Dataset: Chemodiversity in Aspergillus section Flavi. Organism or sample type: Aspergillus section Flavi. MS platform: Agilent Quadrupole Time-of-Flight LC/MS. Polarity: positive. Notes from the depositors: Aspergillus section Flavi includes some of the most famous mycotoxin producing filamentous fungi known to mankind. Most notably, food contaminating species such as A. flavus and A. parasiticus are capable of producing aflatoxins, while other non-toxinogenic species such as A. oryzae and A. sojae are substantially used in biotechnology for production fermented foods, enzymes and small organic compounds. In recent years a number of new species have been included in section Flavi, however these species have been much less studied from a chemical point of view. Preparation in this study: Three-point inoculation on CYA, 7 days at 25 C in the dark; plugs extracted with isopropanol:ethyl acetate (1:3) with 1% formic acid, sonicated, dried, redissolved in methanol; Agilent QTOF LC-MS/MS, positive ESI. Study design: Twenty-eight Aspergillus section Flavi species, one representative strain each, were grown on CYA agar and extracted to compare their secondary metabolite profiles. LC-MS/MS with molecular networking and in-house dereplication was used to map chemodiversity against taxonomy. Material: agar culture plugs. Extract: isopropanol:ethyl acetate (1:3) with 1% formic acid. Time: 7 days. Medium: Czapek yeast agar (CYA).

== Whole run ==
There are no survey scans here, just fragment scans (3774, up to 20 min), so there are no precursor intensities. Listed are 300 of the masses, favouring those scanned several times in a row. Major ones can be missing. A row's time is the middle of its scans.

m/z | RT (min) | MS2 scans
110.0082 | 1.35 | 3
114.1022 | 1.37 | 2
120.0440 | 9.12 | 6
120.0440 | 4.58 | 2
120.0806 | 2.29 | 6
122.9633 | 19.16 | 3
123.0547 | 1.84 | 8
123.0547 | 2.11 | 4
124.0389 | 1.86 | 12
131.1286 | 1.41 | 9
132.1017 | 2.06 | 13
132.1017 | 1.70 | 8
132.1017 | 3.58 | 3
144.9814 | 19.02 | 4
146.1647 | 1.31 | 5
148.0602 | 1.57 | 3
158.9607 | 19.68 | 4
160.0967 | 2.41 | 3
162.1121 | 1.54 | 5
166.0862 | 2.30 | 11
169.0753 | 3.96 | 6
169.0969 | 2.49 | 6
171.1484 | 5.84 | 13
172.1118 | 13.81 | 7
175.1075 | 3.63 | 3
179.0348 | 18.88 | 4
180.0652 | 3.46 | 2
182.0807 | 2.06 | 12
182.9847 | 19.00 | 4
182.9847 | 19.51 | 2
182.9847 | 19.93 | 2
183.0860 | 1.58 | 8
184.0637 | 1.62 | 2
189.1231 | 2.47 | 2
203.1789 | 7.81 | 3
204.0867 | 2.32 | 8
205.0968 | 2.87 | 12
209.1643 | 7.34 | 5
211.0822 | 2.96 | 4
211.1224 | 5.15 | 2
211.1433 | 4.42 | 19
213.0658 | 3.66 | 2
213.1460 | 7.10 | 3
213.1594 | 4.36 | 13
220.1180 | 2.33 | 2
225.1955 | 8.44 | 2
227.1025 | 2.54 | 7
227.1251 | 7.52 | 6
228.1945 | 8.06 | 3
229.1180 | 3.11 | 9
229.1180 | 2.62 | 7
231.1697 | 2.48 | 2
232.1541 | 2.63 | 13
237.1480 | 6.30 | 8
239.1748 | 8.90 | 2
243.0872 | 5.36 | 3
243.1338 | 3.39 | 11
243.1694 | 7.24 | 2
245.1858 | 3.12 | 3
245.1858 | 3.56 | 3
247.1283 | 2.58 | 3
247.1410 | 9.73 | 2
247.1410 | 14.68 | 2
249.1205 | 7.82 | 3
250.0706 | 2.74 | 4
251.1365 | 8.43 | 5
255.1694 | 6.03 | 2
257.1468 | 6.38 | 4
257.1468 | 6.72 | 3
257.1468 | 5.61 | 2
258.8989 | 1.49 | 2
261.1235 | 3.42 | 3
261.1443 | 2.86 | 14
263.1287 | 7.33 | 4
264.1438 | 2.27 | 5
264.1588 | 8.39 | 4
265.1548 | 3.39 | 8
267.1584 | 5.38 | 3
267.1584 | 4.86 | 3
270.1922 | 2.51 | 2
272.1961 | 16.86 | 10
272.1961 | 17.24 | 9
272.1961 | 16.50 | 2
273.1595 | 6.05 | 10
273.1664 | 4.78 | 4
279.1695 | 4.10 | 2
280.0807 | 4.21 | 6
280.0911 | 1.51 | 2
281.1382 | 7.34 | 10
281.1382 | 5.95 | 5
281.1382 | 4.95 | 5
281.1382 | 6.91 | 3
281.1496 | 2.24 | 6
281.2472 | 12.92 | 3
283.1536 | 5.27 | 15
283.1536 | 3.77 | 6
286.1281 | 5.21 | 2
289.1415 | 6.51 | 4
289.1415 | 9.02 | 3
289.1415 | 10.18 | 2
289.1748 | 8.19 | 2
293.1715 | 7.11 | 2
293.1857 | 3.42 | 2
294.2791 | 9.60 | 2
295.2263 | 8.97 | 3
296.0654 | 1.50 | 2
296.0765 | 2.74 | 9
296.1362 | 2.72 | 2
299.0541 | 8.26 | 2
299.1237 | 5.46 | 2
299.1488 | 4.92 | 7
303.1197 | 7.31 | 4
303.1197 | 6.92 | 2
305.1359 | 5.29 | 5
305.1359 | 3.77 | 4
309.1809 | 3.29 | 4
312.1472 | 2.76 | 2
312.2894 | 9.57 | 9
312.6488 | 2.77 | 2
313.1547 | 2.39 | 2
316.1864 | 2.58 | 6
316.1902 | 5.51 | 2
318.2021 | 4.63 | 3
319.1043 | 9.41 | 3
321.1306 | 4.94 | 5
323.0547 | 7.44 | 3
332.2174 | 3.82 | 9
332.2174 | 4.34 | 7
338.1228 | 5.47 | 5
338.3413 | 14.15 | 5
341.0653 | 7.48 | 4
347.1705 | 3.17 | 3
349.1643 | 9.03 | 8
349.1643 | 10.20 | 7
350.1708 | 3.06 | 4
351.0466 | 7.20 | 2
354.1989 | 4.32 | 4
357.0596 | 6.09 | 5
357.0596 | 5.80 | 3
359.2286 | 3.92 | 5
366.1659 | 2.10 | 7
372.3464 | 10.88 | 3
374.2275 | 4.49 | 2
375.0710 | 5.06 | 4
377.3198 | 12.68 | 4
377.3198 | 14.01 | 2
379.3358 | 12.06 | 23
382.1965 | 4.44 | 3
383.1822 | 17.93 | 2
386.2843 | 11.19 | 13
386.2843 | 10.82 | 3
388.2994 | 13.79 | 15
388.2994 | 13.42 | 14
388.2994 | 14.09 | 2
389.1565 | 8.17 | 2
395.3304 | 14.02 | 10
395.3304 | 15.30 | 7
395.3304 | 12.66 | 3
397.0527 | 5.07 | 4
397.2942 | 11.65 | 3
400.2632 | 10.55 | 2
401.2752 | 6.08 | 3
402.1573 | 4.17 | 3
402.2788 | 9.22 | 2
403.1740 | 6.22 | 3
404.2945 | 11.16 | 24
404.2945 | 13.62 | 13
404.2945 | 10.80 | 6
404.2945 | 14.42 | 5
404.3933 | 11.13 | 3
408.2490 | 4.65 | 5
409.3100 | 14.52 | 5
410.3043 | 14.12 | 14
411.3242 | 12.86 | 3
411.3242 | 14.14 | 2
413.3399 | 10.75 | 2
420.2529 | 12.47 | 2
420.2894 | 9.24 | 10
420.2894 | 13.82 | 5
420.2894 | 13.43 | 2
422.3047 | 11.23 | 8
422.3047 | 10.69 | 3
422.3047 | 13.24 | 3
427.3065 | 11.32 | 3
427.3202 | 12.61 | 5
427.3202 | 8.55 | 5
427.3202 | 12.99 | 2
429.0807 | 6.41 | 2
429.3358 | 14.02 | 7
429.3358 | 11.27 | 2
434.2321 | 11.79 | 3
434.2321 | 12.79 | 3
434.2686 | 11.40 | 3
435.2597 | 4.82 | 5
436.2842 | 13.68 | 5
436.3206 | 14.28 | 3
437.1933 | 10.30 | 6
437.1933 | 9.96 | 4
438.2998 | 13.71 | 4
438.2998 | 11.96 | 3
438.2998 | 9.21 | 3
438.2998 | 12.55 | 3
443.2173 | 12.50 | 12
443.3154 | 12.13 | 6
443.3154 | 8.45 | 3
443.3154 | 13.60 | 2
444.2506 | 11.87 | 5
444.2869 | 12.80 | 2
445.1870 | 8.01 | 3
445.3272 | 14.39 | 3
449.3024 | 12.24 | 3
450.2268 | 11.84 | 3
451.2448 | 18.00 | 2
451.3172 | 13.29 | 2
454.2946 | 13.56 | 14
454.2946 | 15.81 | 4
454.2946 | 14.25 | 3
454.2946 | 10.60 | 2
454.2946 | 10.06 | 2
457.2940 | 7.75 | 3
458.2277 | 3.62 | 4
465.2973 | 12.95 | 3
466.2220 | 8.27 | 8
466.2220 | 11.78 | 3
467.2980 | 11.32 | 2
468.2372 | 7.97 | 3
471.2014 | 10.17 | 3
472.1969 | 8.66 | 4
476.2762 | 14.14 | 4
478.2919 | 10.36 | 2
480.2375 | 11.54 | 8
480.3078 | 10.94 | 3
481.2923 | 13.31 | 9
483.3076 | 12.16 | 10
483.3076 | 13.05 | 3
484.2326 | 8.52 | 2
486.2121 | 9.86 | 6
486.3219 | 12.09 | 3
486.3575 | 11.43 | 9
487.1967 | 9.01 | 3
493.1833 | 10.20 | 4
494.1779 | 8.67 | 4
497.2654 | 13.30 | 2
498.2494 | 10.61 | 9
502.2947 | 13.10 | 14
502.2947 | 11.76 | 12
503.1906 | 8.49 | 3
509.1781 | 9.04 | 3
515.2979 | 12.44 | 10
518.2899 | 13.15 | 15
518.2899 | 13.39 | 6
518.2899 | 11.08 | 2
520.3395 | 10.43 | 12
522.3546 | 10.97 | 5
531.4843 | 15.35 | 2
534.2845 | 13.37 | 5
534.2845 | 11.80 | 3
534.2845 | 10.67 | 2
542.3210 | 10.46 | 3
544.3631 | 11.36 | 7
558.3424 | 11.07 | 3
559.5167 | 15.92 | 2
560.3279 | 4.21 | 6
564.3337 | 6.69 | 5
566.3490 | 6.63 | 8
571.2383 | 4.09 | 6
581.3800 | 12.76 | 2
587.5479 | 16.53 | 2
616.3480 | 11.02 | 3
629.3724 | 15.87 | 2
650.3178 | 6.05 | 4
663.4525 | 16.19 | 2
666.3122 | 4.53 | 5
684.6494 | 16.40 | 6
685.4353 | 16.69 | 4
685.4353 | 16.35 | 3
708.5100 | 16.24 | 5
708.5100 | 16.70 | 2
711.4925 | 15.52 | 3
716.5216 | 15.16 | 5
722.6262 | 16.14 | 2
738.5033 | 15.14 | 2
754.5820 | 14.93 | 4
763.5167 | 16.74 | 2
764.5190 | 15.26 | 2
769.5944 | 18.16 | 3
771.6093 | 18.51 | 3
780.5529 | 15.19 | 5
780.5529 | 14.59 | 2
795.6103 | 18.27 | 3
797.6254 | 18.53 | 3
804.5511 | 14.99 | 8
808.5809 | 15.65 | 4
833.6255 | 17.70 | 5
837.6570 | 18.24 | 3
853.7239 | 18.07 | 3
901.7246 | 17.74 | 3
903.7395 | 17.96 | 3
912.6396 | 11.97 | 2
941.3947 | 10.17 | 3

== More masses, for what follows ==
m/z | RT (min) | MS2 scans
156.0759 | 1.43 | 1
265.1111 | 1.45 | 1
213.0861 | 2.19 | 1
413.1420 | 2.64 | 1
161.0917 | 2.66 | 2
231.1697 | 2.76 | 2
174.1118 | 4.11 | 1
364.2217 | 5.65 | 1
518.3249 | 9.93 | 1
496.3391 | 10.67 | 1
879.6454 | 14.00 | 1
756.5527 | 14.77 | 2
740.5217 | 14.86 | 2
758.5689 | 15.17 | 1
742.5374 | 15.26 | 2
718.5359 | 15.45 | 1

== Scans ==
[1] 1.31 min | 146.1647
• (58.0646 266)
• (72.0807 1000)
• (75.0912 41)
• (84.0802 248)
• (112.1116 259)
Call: Level 2: spermidine | C7H19N3 | [M+H]+ | NCCCCNCCCN No standard was run, so an isomer is possible.
Annotated peaks: m/z 75.0912 C3H11N2+ (loss of C4H9N); m/z 72.0807 C4H10N+ (*CCCCN); m/z 58.0646 C3H8N+ (loss of C4H12N2)

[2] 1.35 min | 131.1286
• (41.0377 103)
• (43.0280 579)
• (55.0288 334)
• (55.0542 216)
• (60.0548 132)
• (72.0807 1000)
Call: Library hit: Agmatine; C5H14N4; [M+H]+; N=C(N)NCCCCN. A positional isomer or stereoisomer could give the same spectrum.
Annotated peaks: m/z 72.0807 C4H10N+ (*CCCCN); m/z 55.0288 C2H3N2+; m/z 41.0377 C3H5+ (loss of C2H10N4)

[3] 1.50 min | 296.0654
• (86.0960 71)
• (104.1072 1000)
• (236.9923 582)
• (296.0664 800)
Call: Best structure, with high confidence: Glycero-3-phosphocholine, C[N+](C)(C)CCOP(=O)([O-])OCC(O)CO (C8H20NO6P, [M+K]+).
Annotated peaks: m/z 296.0664 precursor; m/z 236.9923 C5H11KO6P+ (*CCOP(=O)([O-])OCC(O)CO); m/z 104.1072 C5H14NO+ choline; m/z 86.0960 C5H12N+
Chance of each structure for C8H20NO6P [M+K]+: Glycero-3-phosphocholine, C[N+](C)(C)CCOP(=O)([O-])OCC(O)CO: 0.95; something else: 0.05

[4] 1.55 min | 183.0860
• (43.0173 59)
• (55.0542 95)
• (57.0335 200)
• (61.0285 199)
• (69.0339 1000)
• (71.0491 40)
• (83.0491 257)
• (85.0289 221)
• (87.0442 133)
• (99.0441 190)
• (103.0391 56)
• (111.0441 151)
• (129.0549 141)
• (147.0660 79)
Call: Formula C6H14O6, ion [M+H]+. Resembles Mannitol (OCC(O)C(O)C(O)C(O)CO) but not peak for peak; possibly an isomer.
Annotated peaks: m/z 129.0549 C6H9O3+ (loss of 3 H2O); m/z 111.0441 C6H7O2+; m/z 103.0391 C4H7O3+; m/z 99.0441 C5H7O2+; m/z 87.0442 C4H7O2+; m/z 85.0289 C4H5O2+; m/z 83.0491 C5H7O+; m/z 71.0491 C4H7O+; m/z 69.0339 C4H5O+; m/z 61.0285 C2H5O2+; m/z 57.0335 C3H5O+; m/z 55.0542 C4H7+

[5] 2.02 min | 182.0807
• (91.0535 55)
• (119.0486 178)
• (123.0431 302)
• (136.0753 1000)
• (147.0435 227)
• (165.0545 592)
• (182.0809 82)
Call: [M+H]+ of Tyrosine (C9H11NO3); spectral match. NC(Cc1ccc(O)cc1)C(=O)O.
Annotated peaks: m/z 182.0809 precursor; m/z 165.0545 C9H9O3+ (loss of NH3); m/z 147.0435 C9H7O2+ (loss of H2O + NH3); m/z 136.0753 C8H10NO+ (loss of CH2O2); m/z 123.0431 C7H7O2+ (loss of C2H5NO); m/z 119.0486 C8H7O+ (loss of CH5NO2); m/z 91.0535 C7H7+ (loss of C2H5NO3)

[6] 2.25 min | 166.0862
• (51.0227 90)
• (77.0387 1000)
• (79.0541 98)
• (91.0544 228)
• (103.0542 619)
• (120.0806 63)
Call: Neutral formula C9H11NO2 ([M+H]+); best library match Phenylalanine, SMILES NC(Cc1ccccc1)C(=O)O.
Annotated peaks: m/z 120.0806 C8H10N+ phenylalanine immonium; m/z 103.0542 C8H7+ (loss of CH5NO2); m/z 91.0544 C7H7+ benzyl/tropylium; m/z 79.0541 C6H7+ (*c1ccccc1); m/z 77.0387 C6H5+ phenyl; m/z 51.0227 C4H3+

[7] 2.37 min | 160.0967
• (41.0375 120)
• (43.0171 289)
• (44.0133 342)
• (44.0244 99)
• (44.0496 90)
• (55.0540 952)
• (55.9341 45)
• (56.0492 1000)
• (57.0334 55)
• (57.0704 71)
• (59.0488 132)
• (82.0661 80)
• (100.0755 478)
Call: Likely C2:0 N-Acyl 5-aminovaleric acid, CC(=O)NCCCCC(=O)O (C7H13NO3, [M+H]+).
Annotated peaks: m/z 100.0755 C5H10NO+ (*CCCNC(C)=O); m/z 59.0488 C3H7O+; m/z 57.0704 C4H9+; m/z 57.0334 C3H5O+; m/z 56.0492 C3H6N+; m/z 55.0540 C4H7+; m/z 44.0496 C2H6N+; m/z 44.0133 CH2NO+; m/z 43.0171 C2H3O+
Chance of each structure for C7H13NO3 [M+H]+: C2:0 N-Acyl 5-aminovaleric acid, CC(=O)NCCCCC(=O)O: 0.76; something else: 0.24

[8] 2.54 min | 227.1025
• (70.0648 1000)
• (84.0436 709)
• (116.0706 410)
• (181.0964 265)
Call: [M+H]+ of PyroGlu-Pro (C10H14N2O4); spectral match. O=C(C1CCC(=O)N1)N1CCCC1C(=O)O Regioisomers cannot be ruled out by MS2.
Annotated peaks: m/z 181.0964 C9H13N2O2+ (loss of CH2O2); m/z 116.0706 C5H10NO2+; m/z 84.0436 C4H6NO+ (*C1CCC(=O)N1); m/z 70.0648 C4H8N+ pyrrolinium (proline/pyrrolidine immonium)

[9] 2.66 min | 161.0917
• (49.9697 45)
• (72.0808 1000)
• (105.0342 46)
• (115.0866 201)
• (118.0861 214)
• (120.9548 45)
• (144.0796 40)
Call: Likely N-carbamoyl-valine, CC(C)C(NC(N)=O)C(=O)O (C6H12N2O3, [M+H]+).
Annotated peaks: m/z 118.0861 C5H12NO2+ (loss of HNCO); m/z 115.0866 C5H11N2O+ (loss of CH2O2); m/z 72.0808 C4H10N+ valine immonium
Chance of each structure for C6H12N2O3 [M+H]+: N-carbamoyl-valine, CC(C)C(NC(N)=O)C(=O)O: 0.78; something else: 0.22

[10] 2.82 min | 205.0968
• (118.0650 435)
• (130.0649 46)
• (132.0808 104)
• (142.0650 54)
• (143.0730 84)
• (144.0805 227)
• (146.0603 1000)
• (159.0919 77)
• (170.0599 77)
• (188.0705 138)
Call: Tryptophan, C11H12N2O2, [M+H]+, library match (level 2). SMILES NC(Cc1c[nH]c2ccccc12)C(=O)O.
Annotated peaks: m/z 188.0705 C11H10NO2+ (loss of NH3); m/z 170.0599 C11H8NO+ (loss of H2O + NH3); m/z 159.0919 C10H11N2+ tryptophan immonium; m/z 146.0603 C9H8NO+ (loss of C2H5NO); m/z 144.0805 C10H10N+ (loss of CH3NO2); m/z 142.0650 C10H8N+ (loss of CH5NO2); m/z 132.0808 C9H10N+ (*Cc1c[nH]c2ccccc12); m/z 130.0649 C9H8N+ indolylmethyl (quinolinium); m/z 118.0650 C8H8N+ (*c1c[nH]c2ccccc12)

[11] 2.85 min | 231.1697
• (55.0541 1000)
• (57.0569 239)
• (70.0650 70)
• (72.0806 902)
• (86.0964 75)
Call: [M+H]+ of C11H22N2O3; a weak lead is Valylleucine, CC(C)CC(NC(=O)C(N)C(C)C)C(=O)O or something close to it.
Annotated peaks: m/z 86.0964 C5H12N+; m/z 72.0806 C4H10N+; m/z 70.0650 C4H8N+; m/z 55.0541 C4H7+

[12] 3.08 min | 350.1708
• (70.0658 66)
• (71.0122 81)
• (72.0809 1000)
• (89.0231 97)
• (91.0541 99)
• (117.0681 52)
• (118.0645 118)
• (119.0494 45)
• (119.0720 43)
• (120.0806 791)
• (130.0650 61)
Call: Likely Cathestatin A, NCCCCNC(=O)C(Cc1ccccc1)NC(=O)C1OC1C(=O)O (C17H23N3O5, [M+H]+).
Annotated peaks: m/z 130.0650 C9H8N+; m/z 120.0806 C8H10N+ phenylalanine immonium; m/z 119.0494 C8H7O+; m/z 118.0645 C8H8N+; m/z 91.0541 C7H7+ benzyl/tropylium; m/z 89.0231 C3H5O3+; m/z 72.0809 C4H10N+ (*CCCCN); m/z 71.0122 C3H3O2+; m/z 70.0658 C4H8N+
Chance of each structure for C17H23N3O5 [M+H]+: Cathestatin A, NCCCCNC(=O)C(Cc1ccccc1)NC(=O)C1OC1C(=O)O: 0.73; something else: 0.27

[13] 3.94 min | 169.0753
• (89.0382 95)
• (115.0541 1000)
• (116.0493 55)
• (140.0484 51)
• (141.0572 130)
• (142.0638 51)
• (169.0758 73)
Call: Norharman, C11H8N2, [M+H]+, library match (level 2). SMILES c1ccc2[nH]c3cnccc3c2c1 Stereochemistry is not determined.
Annotated peaks: m/z 169.0758 precursor; m/z 142.0638 C10H8N+ (loss of HCN); m/z 141.0572 C10H7N+•; m/z 140.0484 C10H6N+ (loss of CH3N); m/z 116.0493 C8H6N+ (loss of C3H3N); m/z 115.0541 C9H7+ (loss of C2H2N2); m/z 89.0382 C7H5+ (loss of C4H4N2)

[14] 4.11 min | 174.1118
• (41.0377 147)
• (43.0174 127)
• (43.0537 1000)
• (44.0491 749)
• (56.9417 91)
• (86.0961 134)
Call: [M+H]+, C8H15NO3, CC(O)=NC(CC(C)C)C(=O)O, N-acetyl-l-leucine [level 2] Isomers are not excluded.
Annotated peaks: m/z 86.0961 C5H12N+ (loss of C3H4O3); m/z 44.0491 C2H6N+; m/z 43.0537 C3H7+; m/z 43.0174 C2H3O+; m/z 41.0377 C3H5+

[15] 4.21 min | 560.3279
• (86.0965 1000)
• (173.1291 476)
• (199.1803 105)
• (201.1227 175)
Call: [M+H]+ of C25H45N5O9; a weak lead is CCC(C)C(NC(=O)C(CC(C)C)NC(=O)C(N)CO)C(=O)NC(CC(=O)O)C(=O)NC(CC(C)C)C(=O)O or something close to it.
Annotated peaks: m/z 201.1227 C9H17N2O3+; m/z 199.1803 C11H23N2O+; m/z 86.0965 C5H12N+

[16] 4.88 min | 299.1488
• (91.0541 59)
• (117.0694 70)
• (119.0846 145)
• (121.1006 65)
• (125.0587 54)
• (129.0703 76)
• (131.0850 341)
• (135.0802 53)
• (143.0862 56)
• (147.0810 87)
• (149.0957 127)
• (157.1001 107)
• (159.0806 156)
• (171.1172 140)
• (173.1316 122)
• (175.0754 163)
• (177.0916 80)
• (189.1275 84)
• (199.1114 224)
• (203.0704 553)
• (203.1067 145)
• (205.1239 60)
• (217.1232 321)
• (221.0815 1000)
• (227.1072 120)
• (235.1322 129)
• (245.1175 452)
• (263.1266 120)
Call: [M+H]+ of Hydroheptilidic-acid (C15H22O6); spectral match. CC(C)C1CCC2(O)COC(=O)C2C1C=C(CO)C(=O)O.
Annotated peaks: m/z 263.1266 C15H19O4+ (loss of 2 H2O); m/z 245.1175 C15H17O3+ (loss of 3 H2O); m/z 235.1322 C14H19O3+ (loss of CH2O2 + H2O); m/z 227.1072 C15H15O2+; m/z 221.0815 C12H13O4+; m/z 203.0704 C12H11O3+; m/z 199.1114 C14H15O+; m/z 189.1275 C13H17O+; m/z 177.0916 C11H13O2+; m/z 173.1316 C13H17+; m/z 171.1172 C13H15+; m/z 159.0806 C11H11O+; m/z 157.1001 C12H13+; m/z 149.0957 C10H13O+; m/z 147.0810 C10H11O+; m/z 131.0850 C10H11+; m/z 129.0703 C10H9+; m/z 121.1006 C9H13+; m/z 119.0846 C9H11+; m/z 117.0694 C9H9+

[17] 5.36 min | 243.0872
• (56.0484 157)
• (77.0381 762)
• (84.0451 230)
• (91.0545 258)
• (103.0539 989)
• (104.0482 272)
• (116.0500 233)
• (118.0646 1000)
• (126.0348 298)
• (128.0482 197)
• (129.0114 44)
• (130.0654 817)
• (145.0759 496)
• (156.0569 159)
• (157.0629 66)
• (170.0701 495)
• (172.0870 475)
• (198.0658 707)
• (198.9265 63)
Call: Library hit: lumichrome; C12H10N4O2; [M+H]+; Cc1cc2nc3[nH]c(=O)[nH]c(=O)c3nc2cc1C.
Annotated peaks: m/z 198.0658 C11H8N3O+ (loss of CH3NO); m/z 172.0870 C10H10N3+ (loss of C2HNO2); m/z 170.0701 C10H8N3+ (loss of C2H3NO2); m/z 145.0759 C9H9N2+ (loss of C3H2N2O2); m/z 130.0654 C9H8N+; m/z 128.0482 C9H6N+; m/z 118.0646 C8H8N+; m/z 116.0500 C8H6N+; m/z 103.0539 C8H7+; m/z 91.0545 C7H7+; m/z 77.0381 C6H5+ phenyl

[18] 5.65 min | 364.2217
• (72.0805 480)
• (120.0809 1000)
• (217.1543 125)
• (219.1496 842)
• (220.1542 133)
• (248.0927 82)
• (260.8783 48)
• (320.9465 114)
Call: [M+H]+ of C19H29N3O4; a weak lead is Val-Phe-Val, CC(C)C(N)C(=O)NC(Cc1ccccc1)C(=O)NC(C(=O)O)C(C)C or something close to it.
Annotated peaks: m/z 219.1496 C13H19N2O+; m/z 217.1543 C10H21N2O3+; m/z 120.0809 C8H10N+; m/z 72.0805 C4H10N+

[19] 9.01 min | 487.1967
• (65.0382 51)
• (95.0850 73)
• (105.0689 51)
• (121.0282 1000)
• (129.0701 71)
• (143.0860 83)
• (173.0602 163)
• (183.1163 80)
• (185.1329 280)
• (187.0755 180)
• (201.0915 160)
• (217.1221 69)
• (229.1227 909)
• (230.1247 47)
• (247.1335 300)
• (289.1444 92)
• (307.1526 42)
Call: [M+H]+ of C26H30O9; a weak lead is Astellolide B, CC(=O)OCC1(C)CCCC2(COC(C)=O)C3=C(CC(OC(=O)c4ccc(O)cc4)C12)C(=O)OC3 or something close to it.
Annotated peaks: m/z 307.1526 C17H23O5+; m/z 289.1444 C17H21O4+; m/z 247.1335 C15H19O3+; m/z 229.1227 C15H17O2+; m/z 217.1221 C14H17O2+; m/z 201.0915 C13H13O2+; m/z 187.0755 C12H11O2+; m/z 185.1329 C14H17+; m/z 183.1163 C14H15+; m/z 173.0602 C11H9O2+; m/z 143.0860 C11H11+; m/z 129.0701 C10H9+; m/z 121.0282 C7H5O2+; m/z 105.0689 C8H9+; m/z 95.0850 C7H11+; m/z 65.0382 C5H5+
Chance of each structure for C26H30O9 [M+H]+: Astellolide B, CC(=O)OCC1(C)CCCC2(COC(C)=O)C3=C(CC(OC(=O)c4ccc(O)cc4)C12)C(=O)OC3: 0.22; something else: 0.78

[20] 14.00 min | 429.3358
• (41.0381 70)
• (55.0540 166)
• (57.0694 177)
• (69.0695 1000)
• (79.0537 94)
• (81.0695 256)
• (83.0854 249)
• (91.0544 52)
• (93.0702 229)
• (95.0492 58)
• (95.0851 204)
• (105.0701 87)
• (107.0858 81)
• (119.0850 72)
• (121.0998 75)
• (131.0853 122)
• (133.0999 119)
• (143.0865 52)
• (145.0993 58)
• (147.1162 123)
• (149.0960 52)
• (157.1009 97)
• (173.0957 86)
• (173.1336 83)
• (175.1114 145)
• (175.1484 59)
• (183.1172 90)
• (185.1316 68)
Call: C28H44O3, [M+H]+: Ergosterol peroxide or an isomer (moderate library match). CC(C)C(C)C=CC(C)C1CCC2C1(C)CCC1C23C=CC2(CC(O)CCC12C)OO3.
Annotated peaks: m/z 185.1316 C14H17+; m/z 175.1484 C13H19+; m/z 175.1114 C12H15O+; m/z 173.0957 C12H13O+; m/z 157.1009 C12H13+; m/z 149.0960 C10H13O+; m/z 147.1162 C11H15+; m/z 133.0999 C10H13+; m/z 131.0853 C10H11+; m/z 119.0850 C9H11+; m/z 107.0858 C8H11+; m/z 105.0701 C8H9+; m/z 95.0851 C7H11+; m/z 93.0702 C7H9+; m/z 91.0544 C7H7+; m/z 83.0854 C6H11+; m/z 81.0695 C6H9+; m/z 79.0537 C6H7+; m/z 69.0695 C5H9+; m/z 57.0694 C4H9+; m/z 55.0540 C4H7+

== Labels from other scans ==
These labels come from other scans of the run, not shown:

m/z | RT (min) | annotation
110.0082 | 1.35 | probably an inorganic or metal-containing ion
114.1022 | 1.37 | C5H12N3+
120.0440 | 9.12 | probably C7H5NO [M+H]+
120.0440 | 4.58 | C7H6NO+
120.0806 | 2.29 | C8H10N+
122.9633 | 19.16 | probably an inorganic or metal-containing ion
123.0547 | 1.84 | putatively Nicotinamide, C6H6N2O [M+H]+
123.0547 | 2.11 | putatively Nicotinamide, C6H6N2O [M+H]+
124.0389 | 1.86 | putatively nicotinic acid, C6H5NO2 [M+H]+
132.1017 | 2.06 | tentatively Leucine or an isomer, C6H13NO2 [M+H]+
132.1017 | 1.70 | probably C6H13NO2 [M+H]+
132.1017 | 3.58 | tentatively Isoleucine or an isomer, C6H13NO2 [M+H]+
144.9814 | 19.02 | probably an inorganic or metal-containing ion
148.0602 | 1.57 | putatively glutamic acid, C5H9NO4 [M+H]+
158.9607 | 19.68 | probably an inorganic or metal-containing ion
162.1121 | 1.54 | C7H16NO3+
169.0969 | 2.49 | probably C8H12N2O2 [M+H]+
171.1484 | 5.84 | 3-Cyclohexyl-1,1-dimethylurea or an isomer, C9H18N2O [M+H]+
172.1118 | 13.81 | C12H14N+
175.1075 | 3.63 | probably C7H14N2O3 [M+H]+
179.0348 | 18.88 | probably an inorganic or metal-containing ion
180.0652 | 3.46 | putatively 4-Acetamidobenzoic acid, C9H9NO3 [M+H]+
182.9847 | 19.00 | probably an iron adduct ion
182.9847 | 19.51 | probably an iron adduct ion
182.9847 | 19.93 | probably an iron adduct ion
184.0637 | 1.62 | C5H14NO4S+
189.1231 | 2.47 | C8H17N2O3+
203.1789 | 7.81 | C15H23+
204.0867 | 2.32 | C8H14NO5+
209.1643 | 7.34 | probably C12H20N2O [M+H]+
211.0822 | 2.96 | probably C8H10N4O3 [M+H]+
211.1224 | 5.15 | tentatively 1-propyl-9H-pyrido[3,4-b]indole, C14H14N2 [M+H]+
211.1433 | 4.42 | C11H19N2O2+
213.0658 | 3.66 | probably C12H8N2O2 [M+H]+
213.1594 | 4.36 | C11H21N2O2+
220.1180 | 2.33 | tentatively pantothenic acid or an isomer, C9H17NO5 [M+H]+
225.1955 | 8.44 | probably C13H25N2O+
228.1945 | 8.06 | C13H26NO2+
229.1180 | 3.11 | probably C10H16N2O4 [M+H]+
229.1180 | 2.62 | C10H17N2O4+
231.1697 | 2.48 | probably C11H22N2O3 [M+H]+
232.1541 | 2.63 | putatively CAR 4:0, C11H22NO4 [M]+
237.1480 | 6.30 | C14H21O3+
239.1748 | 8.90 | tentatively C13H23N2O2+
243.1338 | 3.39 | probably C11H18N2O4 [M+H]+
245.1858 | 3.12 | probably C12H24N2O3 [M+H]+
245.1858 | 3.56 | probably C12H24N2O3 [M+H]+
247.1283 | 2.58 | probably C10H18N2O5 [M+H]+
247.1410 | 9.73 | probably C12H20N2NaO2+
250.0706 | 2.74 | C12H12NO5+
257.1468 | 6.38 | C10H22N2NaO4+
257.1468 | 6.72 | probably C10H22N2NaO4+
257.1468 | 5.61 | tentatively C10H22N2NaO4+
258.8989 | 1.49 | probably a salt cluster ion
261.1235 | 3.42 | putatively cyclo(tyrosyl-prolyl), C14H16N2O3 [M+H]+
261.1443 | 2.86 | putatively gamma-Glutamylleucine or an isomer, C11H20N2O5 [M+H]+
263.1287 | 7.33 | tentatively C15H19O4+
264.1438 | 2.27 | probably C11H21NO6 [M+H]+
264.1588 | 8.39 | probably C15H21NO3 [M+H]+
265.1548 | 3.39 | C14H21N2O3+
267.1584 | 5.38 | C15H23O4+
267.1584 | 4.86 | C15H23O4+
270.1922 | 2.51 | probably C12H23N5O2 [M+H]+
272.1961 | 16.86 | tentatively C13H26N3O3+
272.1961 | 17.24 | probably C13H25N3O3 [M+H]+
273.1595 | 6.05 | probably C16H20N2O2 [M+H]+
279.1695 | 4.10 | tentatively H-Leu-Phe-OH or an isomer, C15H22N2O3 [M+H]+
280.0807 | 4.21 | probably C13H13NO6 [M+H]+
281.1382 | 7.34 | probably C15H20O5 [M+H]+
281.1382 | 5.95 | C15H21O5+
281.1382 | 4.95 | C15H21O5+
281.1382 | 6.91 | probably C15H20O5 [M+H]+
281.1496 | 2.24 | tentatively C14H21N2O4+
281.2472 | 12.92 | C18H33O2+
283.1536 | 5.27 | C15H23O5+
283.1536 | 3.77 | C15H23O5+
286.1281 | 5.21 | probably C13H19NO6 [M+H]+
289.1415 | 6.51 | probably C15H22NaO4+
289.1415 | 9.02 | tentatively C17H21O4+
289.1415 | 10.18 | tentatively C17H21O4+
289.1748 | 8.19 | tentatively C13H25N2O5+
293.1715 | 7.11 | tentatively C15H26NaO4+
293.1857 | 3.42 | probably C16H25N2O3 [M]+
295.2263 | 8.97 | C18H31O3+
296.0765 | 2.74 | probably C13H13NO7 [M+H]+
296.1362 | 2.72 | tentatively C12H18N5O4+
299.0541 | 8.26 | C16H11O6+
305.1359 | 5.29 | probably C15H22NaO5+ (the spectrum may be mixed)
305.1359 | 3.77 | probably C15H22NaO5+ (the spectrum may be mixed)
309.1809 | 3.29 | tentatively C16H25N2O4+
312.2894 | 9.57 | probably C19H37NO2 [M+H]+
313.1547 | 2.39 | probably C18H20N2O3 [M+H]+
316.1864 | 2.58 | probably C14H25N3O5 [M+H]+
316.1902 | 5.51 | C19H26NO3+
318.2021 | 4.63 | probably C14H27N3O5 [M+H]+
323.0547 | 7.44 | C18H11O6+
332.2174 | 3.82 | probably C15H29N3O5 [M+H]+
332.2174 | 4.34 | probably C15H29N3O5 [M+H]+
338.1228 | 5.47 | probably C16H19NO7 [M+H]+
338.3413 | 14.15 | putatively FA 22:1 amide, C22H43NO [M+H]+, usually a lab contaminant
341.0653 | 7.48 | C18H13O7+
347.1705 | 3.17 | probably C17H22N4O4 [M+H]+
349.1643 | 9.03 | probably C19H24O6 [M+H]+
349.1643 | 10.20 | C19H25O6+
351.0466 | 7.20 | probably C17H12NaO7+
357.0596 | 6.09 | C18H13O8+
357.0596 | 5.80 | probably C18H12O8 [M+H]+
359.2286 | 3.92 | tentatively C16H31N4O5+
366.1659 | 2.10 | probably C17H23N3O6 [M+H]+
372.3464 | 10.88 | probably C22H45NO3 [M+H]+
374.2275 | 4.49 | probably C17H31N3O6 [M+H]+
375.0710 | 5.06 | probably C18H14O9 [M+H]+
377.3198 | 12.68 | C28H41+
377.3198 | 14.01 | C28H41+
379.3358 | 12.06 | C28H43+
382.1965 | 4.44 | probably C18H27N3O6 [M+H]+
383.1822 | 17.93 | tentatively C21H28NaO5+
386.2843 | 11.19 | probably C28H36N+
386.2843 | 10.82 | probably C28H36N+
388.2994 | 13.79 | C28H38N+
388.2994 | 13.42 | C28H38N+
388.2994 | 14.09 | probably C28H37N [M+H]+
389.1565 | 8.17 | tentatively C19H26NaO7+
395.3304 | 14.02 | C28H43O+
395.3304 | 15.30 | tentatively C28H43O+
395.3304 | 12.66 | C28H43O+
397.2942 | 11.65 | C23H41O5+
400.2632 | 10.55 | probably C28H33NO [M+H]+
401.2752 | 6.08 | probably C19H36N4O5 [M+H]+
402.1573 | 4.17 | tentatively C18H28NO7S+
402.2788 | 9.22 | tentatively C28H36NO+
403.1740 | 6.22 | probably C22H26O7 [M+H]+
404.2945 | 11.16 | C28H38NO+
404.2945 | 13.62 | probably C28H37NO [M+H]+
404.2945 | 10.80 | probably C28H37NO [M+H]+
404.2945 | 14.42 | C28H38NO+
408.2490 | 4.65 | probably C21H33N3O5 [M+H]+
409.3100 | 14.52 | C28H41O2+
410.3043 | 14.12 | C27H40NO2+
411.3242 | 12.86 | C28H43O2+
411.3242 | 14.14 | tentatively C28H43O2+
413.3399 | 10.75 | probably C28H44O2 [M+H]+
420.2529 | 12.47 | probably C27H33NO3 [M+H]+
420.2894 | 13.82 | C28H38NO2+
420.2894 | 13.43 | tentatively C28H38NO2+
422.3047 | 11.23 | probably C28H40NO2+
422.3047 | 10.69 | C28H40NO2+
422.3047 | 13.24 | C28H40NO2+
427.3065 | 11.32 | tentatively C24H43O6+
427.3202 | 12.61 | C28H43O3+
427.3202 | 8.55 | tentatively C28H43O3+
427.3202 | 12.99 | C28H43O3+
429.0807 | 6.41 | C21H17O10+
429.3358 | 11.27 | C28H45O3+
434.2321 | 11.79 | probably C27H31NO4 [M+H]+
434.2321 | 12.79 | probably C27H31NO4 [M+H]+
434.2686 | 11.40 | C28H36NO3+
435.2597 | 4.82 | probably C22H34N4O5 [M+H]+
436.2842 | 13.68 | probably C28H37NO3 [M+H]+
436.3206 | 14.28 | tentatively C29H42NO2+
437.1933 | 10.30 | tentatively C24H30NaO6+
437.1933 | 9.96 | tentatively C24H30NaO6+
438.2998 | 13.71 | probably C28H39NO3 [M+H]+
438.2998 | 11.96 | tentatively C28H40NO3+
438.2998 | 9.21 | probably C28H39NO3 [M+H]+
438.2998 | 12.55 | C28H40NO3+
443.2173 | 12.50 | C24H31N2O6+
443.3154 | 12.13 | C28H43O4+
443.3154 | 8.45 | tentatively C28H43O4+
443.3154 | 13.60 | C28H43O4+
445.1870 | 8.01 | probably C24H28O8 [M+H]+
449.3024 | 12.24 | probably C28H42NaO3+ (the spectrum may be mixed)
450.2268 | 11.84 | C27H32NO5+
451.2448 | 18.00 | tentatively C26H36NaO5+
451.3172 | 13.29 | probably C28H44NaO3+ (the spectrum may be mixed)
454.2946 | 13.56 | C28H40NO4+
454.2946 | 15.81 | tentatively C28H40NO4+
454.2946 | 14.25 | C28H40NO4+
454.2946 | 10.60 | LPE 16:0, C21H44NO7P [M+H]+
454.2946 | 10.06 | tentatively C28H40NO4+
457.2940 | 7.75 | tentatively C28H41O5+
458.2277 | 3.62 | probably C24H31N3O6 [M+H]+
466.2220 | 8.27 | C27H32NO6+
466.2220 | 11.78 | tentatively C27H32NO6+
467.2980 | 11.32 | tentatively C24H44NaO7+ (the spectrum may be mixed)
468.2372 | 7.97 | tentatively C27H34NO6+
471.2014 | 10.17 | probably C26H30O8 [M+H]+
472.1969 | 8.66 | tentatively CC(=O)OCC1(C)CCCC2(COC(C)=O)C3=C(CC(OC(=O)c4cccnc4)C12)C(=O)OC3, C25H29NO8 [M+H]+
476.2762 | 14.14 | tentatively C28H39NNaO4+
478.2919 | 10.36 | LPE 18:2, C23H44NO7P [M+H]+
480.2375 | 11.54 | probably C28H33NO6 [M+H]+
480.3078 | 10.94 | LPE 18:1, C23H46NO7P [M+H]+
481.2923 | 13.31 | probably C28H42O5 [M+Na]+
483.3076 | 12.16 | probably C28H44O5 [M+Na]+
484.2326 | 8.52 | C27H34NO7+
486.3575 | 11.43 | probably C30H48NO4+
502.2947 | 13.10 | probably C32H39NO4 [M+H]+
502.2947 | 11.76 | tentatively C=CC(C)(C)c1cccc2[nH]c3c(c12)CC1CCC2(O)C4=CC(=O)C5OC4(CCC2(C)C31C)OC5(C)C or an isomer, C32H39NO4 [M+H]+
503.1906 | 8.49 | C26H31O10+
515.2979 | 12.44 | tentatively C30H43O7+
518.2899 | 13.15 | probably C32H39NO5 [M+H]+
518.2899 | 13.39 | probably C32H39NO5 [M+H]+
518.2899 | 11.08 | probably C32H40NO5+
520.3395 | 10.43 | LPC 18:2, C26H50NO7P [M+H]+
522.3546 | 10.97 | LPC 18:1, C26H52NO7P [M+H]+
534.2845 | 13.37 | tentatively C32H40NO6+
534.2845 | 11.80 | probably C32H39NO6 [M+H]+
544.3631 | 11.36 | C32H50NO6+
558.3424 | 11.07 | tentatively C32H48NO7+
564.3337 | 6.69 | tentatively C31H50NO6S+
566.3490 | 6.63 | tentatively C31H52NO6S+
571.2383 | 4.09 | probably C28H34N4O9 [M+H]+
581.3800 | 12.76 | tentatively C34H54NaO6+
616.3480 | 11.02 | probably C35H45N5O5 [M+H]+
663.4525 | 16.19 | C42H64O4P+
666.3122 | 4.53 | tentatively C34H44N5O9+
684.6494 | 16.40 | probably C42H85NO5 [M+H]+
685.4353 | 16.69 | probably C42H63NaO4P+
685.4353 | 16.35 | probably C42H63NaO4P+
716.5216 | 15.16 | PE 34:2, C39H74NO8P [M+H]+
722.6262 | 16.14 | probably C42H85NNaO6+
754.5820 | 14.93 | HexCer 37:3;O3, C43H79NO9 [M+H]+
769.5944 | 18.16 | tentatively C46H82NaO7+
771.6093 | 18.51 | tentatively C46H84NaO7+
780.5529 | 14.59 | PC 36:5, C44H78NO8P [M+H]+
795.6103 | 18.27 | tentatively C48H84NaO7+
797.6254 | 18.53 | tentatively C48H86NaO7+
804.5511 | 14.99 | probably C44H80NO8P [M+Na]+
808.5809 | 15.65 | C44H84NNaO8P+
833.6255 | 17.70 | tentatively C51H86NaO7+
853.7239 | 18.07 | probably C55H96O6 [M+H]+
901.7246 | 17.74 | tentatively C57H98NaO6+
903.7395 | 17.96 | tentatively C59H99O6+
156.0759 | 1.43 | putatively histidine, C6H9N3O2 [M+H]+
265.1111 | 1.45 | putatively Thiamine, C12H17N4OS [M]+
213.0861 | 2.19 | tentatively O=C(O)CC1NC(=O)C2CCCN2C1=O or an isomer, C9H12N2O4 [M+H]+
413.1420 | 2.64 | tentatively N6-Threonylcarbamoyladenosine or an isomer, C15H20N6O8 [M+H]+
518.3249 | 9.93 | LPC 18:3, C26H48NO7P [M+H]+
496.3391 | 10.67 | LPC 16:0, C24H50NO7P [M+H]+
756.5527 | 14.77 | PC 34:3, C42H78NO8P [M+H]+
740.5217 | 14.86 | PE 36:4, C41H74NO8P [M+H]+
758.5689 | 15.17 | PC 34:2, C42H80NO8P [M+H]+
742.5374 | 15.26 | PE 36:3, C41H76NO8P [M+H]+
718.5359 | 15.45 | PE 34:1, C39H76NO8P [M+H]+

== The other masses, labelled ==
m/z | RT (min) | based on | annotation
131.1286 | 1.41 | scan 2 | putatively Agmatine, C5H14N4 [M+H]+
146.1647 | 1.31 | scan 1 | putatively spermidine, C7H19N3 [M+H]+
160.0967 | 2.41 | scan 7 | likely C2:0 N-Acyl 5-aminovaleric acid, C7H13NO3 [M+H]+
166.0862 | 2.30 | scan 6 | putatively Phenylalanine, C9H11NO2 [M+H]+
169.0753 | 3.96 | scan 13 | putatively Norharman, C11H8N2 [M+H]+
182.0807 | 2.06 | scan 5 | putatively Tyrosine, C9H11NO3 [M+H]+
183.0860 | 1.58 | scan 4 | tentatively Mannitol or an isomer, C6H14O6 [M+H]+
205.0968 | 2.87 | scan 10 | putatively Tryptophan, C11H12N2O2 [M+H]+
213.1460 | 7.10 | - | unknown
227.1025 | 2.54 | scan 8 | putatively PyroGlu-Pro, C10H14N2O4 [M+H]+
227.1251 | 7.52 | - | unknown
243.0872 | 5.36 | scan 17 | putatively lumichrome, C12H10N4O2 [M+H]+
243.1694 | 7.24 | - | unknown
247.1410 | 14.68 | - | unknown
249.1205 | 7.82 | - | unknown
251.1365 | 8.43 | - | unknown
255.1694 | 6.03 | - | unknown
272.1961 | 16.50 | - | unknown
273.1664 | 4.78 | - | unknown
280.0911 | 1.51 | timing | probably [M+Na]+ of the molecule that gives 296.0654 (Glycero-3-phosphocholine)
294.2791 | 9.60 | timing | probably [M+H-H2O]+ of the molecule that gives 312.2894 (C19H37NO2)
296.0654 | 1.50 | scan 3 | Glycero-3-phosphocholine, C8H20NO6P [M+K]+
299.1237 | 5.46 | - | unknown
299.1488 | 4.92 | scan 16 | putatively Hydroheptilidic-acid, C15H22O6 [M+H]+
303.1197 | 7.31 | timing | probably [M+Na]+ of the molecule that gives 281.1382 (C15H20O5)
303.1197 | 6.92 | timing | probably [M+Na]+ of the molecule that gives 281.1382 (C15H20O5)
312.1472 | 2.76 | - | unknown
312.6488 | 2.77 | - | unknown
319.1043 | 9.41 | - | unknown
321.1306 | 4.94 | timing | probably [M+Na]+ of the molecule that gives 299.1488 (putatively Hydroheptilidic-acid)
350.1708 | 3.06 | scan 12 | likely Cathestatin A, C17H23N3O5 [M+H]+
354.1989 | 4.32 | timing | probably [M+Na]+ of the molecule that gives 332.2174 (C15H29N3O5)
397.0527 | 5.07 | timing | probably [M+Na]+ of the molecule that gives 375.0710 (C18H14O9)
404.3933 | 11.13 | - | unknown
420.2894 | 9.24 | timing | probably [M+H-H2O]+ of the molecule that gives 438.2998 (C28H39NO3)
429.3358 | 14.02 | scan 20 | tentatively Ergosterol peroxide or an isomer, C28H44O3 [M+H]+
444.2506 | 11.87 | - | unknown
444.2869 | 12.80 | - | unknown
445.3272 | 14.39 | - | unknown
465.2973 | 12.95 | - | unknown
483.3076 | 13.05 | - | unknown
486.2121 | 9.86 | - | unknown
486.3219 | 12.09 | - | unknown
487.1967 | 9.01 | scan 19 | tentatively Astellolide B or an isomer, C26H30O9 [M+H]+
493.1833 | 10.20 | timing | probably [M+Na]+ of the molecule that gives 471.2014 (C26H30O8)
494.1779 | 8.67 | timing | probably [M+Na]+ of the molecule that gives 472.1969 (C25H29NO8)
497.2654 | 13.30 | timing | probably [M+K]+ of the molecule that gives 481.2923 (C28H42O5)
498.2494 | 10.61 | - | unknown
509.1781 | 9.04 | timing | probably [M+Na]+ of the molecule that gives 487.1967 (tentatively Astellolide B or an isomer)
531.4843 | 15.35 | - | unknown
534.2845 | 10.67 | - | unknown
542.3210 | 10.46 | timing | probably [M+Na]+ of the molecule that gives 520.3395 (LPC 18:2)
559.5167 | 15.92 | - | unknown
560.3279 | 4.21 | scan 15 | tentatively CCC(C)C(NC(=O)C(CC(C)C)NC(=O)C(N)CO)C(=O)NC(CC(=O)O)C(=O)NC(CC(C)C)C(=O)O or an isomer, C25H45N5O9 [M+H]+
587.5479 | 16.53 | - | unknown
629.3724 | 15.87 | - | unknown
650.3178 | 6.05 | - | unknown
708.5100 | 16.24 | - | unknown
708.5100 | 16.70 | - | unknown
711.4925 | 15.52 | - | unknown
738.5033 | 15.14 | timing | probably [M+Na]+ of the molecule that gives 716.5216 (PE 34:2)
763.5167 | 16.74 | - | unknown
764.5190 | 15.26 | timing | probably [M+Na]+ of the molecule that gives 742.5374 (PE 36:3)
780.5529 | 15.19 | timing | probably [M+Na]+ of the molecule that gives 758.5689 (PC 34:2)
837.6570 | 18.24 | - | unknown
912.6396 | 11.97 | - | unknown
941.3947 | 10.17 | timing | probably [2M+H]+ of the molecule that gives 471.2014 (C26H30O8)
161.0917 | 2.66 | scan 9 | likely N-carbamoyl-valine, C6H12N2O3 [M+H]+
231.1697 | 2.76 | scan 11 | tentatively Valylleucine or an isomer, C11H22N2O3 [M+H]+
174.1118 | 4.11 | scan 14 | putatively N-acetyl-l-leucine or an isomer, C8H15NO3 [M+H]+
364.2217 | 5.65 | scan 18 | tentatively Val-Phe-Val or an isomer, C19H29N3O4 [M+H]+
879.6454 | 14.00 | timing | probably [2M+Na]+ of the molecule that gives 429.3358 (tentatively Ergosterol peroxide or an isomer)

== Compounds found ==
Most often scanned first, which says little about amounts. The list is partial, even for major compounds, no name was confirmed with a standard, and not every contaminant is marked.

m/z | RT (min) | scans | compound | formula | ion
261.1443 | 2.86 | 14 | putatively gamma-Glutamylleucine or an isomer | C11H20N2O5 | [M+H]+
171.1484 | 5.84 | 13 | 3-Cyclohexyl-1,1-dimethylurea or an isomer | C9H18N2O | [M+H]+
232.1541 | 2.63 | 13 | putatively CAR 4:0 | C11H22NO4 | [M]+
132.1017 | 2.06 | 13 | tentatively Leucine or an isomer | C6H13NO2 | [M+H]+
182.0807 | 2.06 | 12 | putatively Tyrosine | C9H11NO3 | [M+H]+
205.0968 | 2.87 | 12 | putatively Tryptophan | C11H12N2O2 | [M+H]+
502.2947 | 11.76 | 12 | tentatively C=CC(C)(C)c1cccc2[nH]c3c(c12)CC1CCC2(O)C4=CC(=O)C5OC4(CCC2(C)C31C)OC5(C)C or an isomer | C32H39NO4 | [M+H]+
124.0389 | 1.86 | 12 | putatively nicotinic acid | C6H5NO2 | [M+H]+
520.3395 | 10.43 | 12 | LPC 18:2 | C26H50NO7P | [M+H]+
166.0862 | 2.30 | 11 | putatively Phenylalanine | C9H11NO2 | [M+H]+
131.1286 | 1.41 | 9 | putatively Agmatine | C5H14N4 | [M+H]+
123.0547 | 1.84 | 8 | putatively Nicotinamide | C6H6N2O | [M+H]+
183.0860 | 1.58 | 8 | tentatively Mannitol or an isomer | C6H14O6 | [M+H]+
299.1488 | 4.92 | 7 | putatively Hydroheptilidic-acid | C15H22O6 | [M+H]+
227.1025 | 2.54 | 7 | putatively PyroGlu-Pro | C10H14N2O4 | [M+H]+
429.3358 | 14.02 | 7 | tentatively Ergosterol peroxide or an isomer | C28H44O3 | [M+H]+
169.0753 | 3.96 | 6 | putatively Norharman | C11H8N2 | [M+H]+
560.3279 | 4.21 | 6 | tentatively CCC(C)C(NC(=O)C(CC(C)C)NC(=O)C(N)CO)C(=O)NC(CC(=O)O)C(=O)NC(CC(C)C)C(=O)O or an isomer | C25H45N5O9 | [M+H]+
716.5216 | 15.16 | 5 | PE 34:2 | C39H74NO8P | [M+H]+
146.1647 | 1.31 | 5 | putatively spermidine | C7H19N3 | [M+H]+
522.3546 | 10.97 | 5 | LPC 18:1 | C26H52NO7P | [M+H]+
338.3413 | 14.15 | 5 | putatively FA 22:1 amide, usually a lab contaminant | C22H43NO | [M+H]+
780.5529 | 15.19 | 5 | PC 34:2 | C42H80NO8P | probably [M+Na]+
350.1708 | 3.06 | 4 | likely Cathestatin A | C17H23N3O5 | [M+H]+
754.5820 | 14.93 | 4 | HexCer 37:3;O3 | C43H79NO9 | [M+H]+
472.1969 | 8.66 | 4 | tentatively CC(=O)OCC1(C)CCCC2(COC(C)=O)C3=C(CC(OC(=O)c4cccnc4)C12)C(=O)OC3 | C25H29NO8 | [M+H]+
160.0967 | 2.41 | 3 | likely C2:0 N-Acyl 5-aminovaleric acid | C7H13NO3 | [M+H]+
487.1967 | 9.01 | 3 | tentatively Astellolide B or an isomer | C26H30O9 | [M+H]+
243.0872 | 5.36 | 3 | putatively lumichrome | C12H10N4O2 | [M+H]+
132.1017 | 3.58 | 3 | tentatively Isoleucine or an isomer | C6H13NO2 | [M+H]+
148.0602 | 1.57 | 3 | putatively glutamic acid | C5H9NO4 | [M+H]+
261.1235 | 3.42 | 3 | putatively cyclo(tyrosyl-prolyl) | C14H16N2O3 | [M+H]+
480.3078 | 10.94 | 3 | LPE 18:1 | C23H46NO7P | [M+H]+
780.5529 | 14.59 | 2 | PC 36:5 | C44H78NO8P | [M+H]+
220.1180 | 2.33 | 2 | tentatively pantothenic acid or an isomer | C9H17NO5 | [M+H]+
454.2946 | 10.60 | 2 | LPE 16:0 | C21H44NO7P | [M+H]+
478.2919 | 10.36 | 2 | LPE 18:2 | C23H44NO7P | [M+H]+
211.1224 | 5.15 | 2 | tentatively 1-propyl-9H-pyrido[3,4-b]indole | C14H14N2 | [M+H]+
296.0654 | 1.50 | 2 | Glycero-3-phosphocholine | C8H20NO6P | [M+K]+
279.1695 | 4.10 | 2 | tentatively H-Leu-Phe-OH or an isomer | C15H22N2O3 | [M+H]+
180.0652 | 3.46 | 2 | putatively 4-Acetamidobenzoic acid | C9H9NO3 | [M+H]+
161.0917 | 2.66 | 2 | likely N-carbamoyl-valine | C6H12N2O3 | [M+H]+
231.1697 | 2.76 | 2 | tentatively Valylleucine or an isomer | C11H22N2O3 | [M+H]+
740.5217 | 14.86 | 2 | PE 36:4 | C41H74NO8P | [M+H]+
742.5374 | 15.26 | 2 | PE 36:3 | C41H76NO8P | [M+H]+
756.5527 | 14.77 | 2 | PC 34:3 | C42H78NO8P | [M+H]+
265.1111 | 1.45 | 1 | putatively Thiamine | C12H17N4OS | [M]+
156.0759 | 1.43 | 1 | putatively histidine | C6H9N3O2 | [M+H]+
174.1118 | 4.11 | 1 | putatively N-acetyl-l-leucine or an isomer | C8H15NO3 | [M+H]+
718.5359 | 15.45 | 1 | PE 34:1 | C39H76NO8P | [M+H]+
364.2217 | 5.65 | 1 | tentatively Val-Phe-Val or an isomer | C19H29N3O4 | [M+H]+
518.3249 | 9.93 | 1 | LPC 18:3 | C26H48NO7P | [M+H]+
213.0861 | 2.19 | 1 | tentatively O=C(O)CC1NC(=O)C2CCCN2C1=O or an isomer | C9H12N2O4 | [M+H]+
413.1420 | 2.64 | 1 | tentatively N6-Threonylcarbamoyladenosine or an isomer | C15H20N6O8 | [M+H]+
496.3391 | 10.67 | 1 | LPC 16:0 | C24H50NO7P | [M+H]+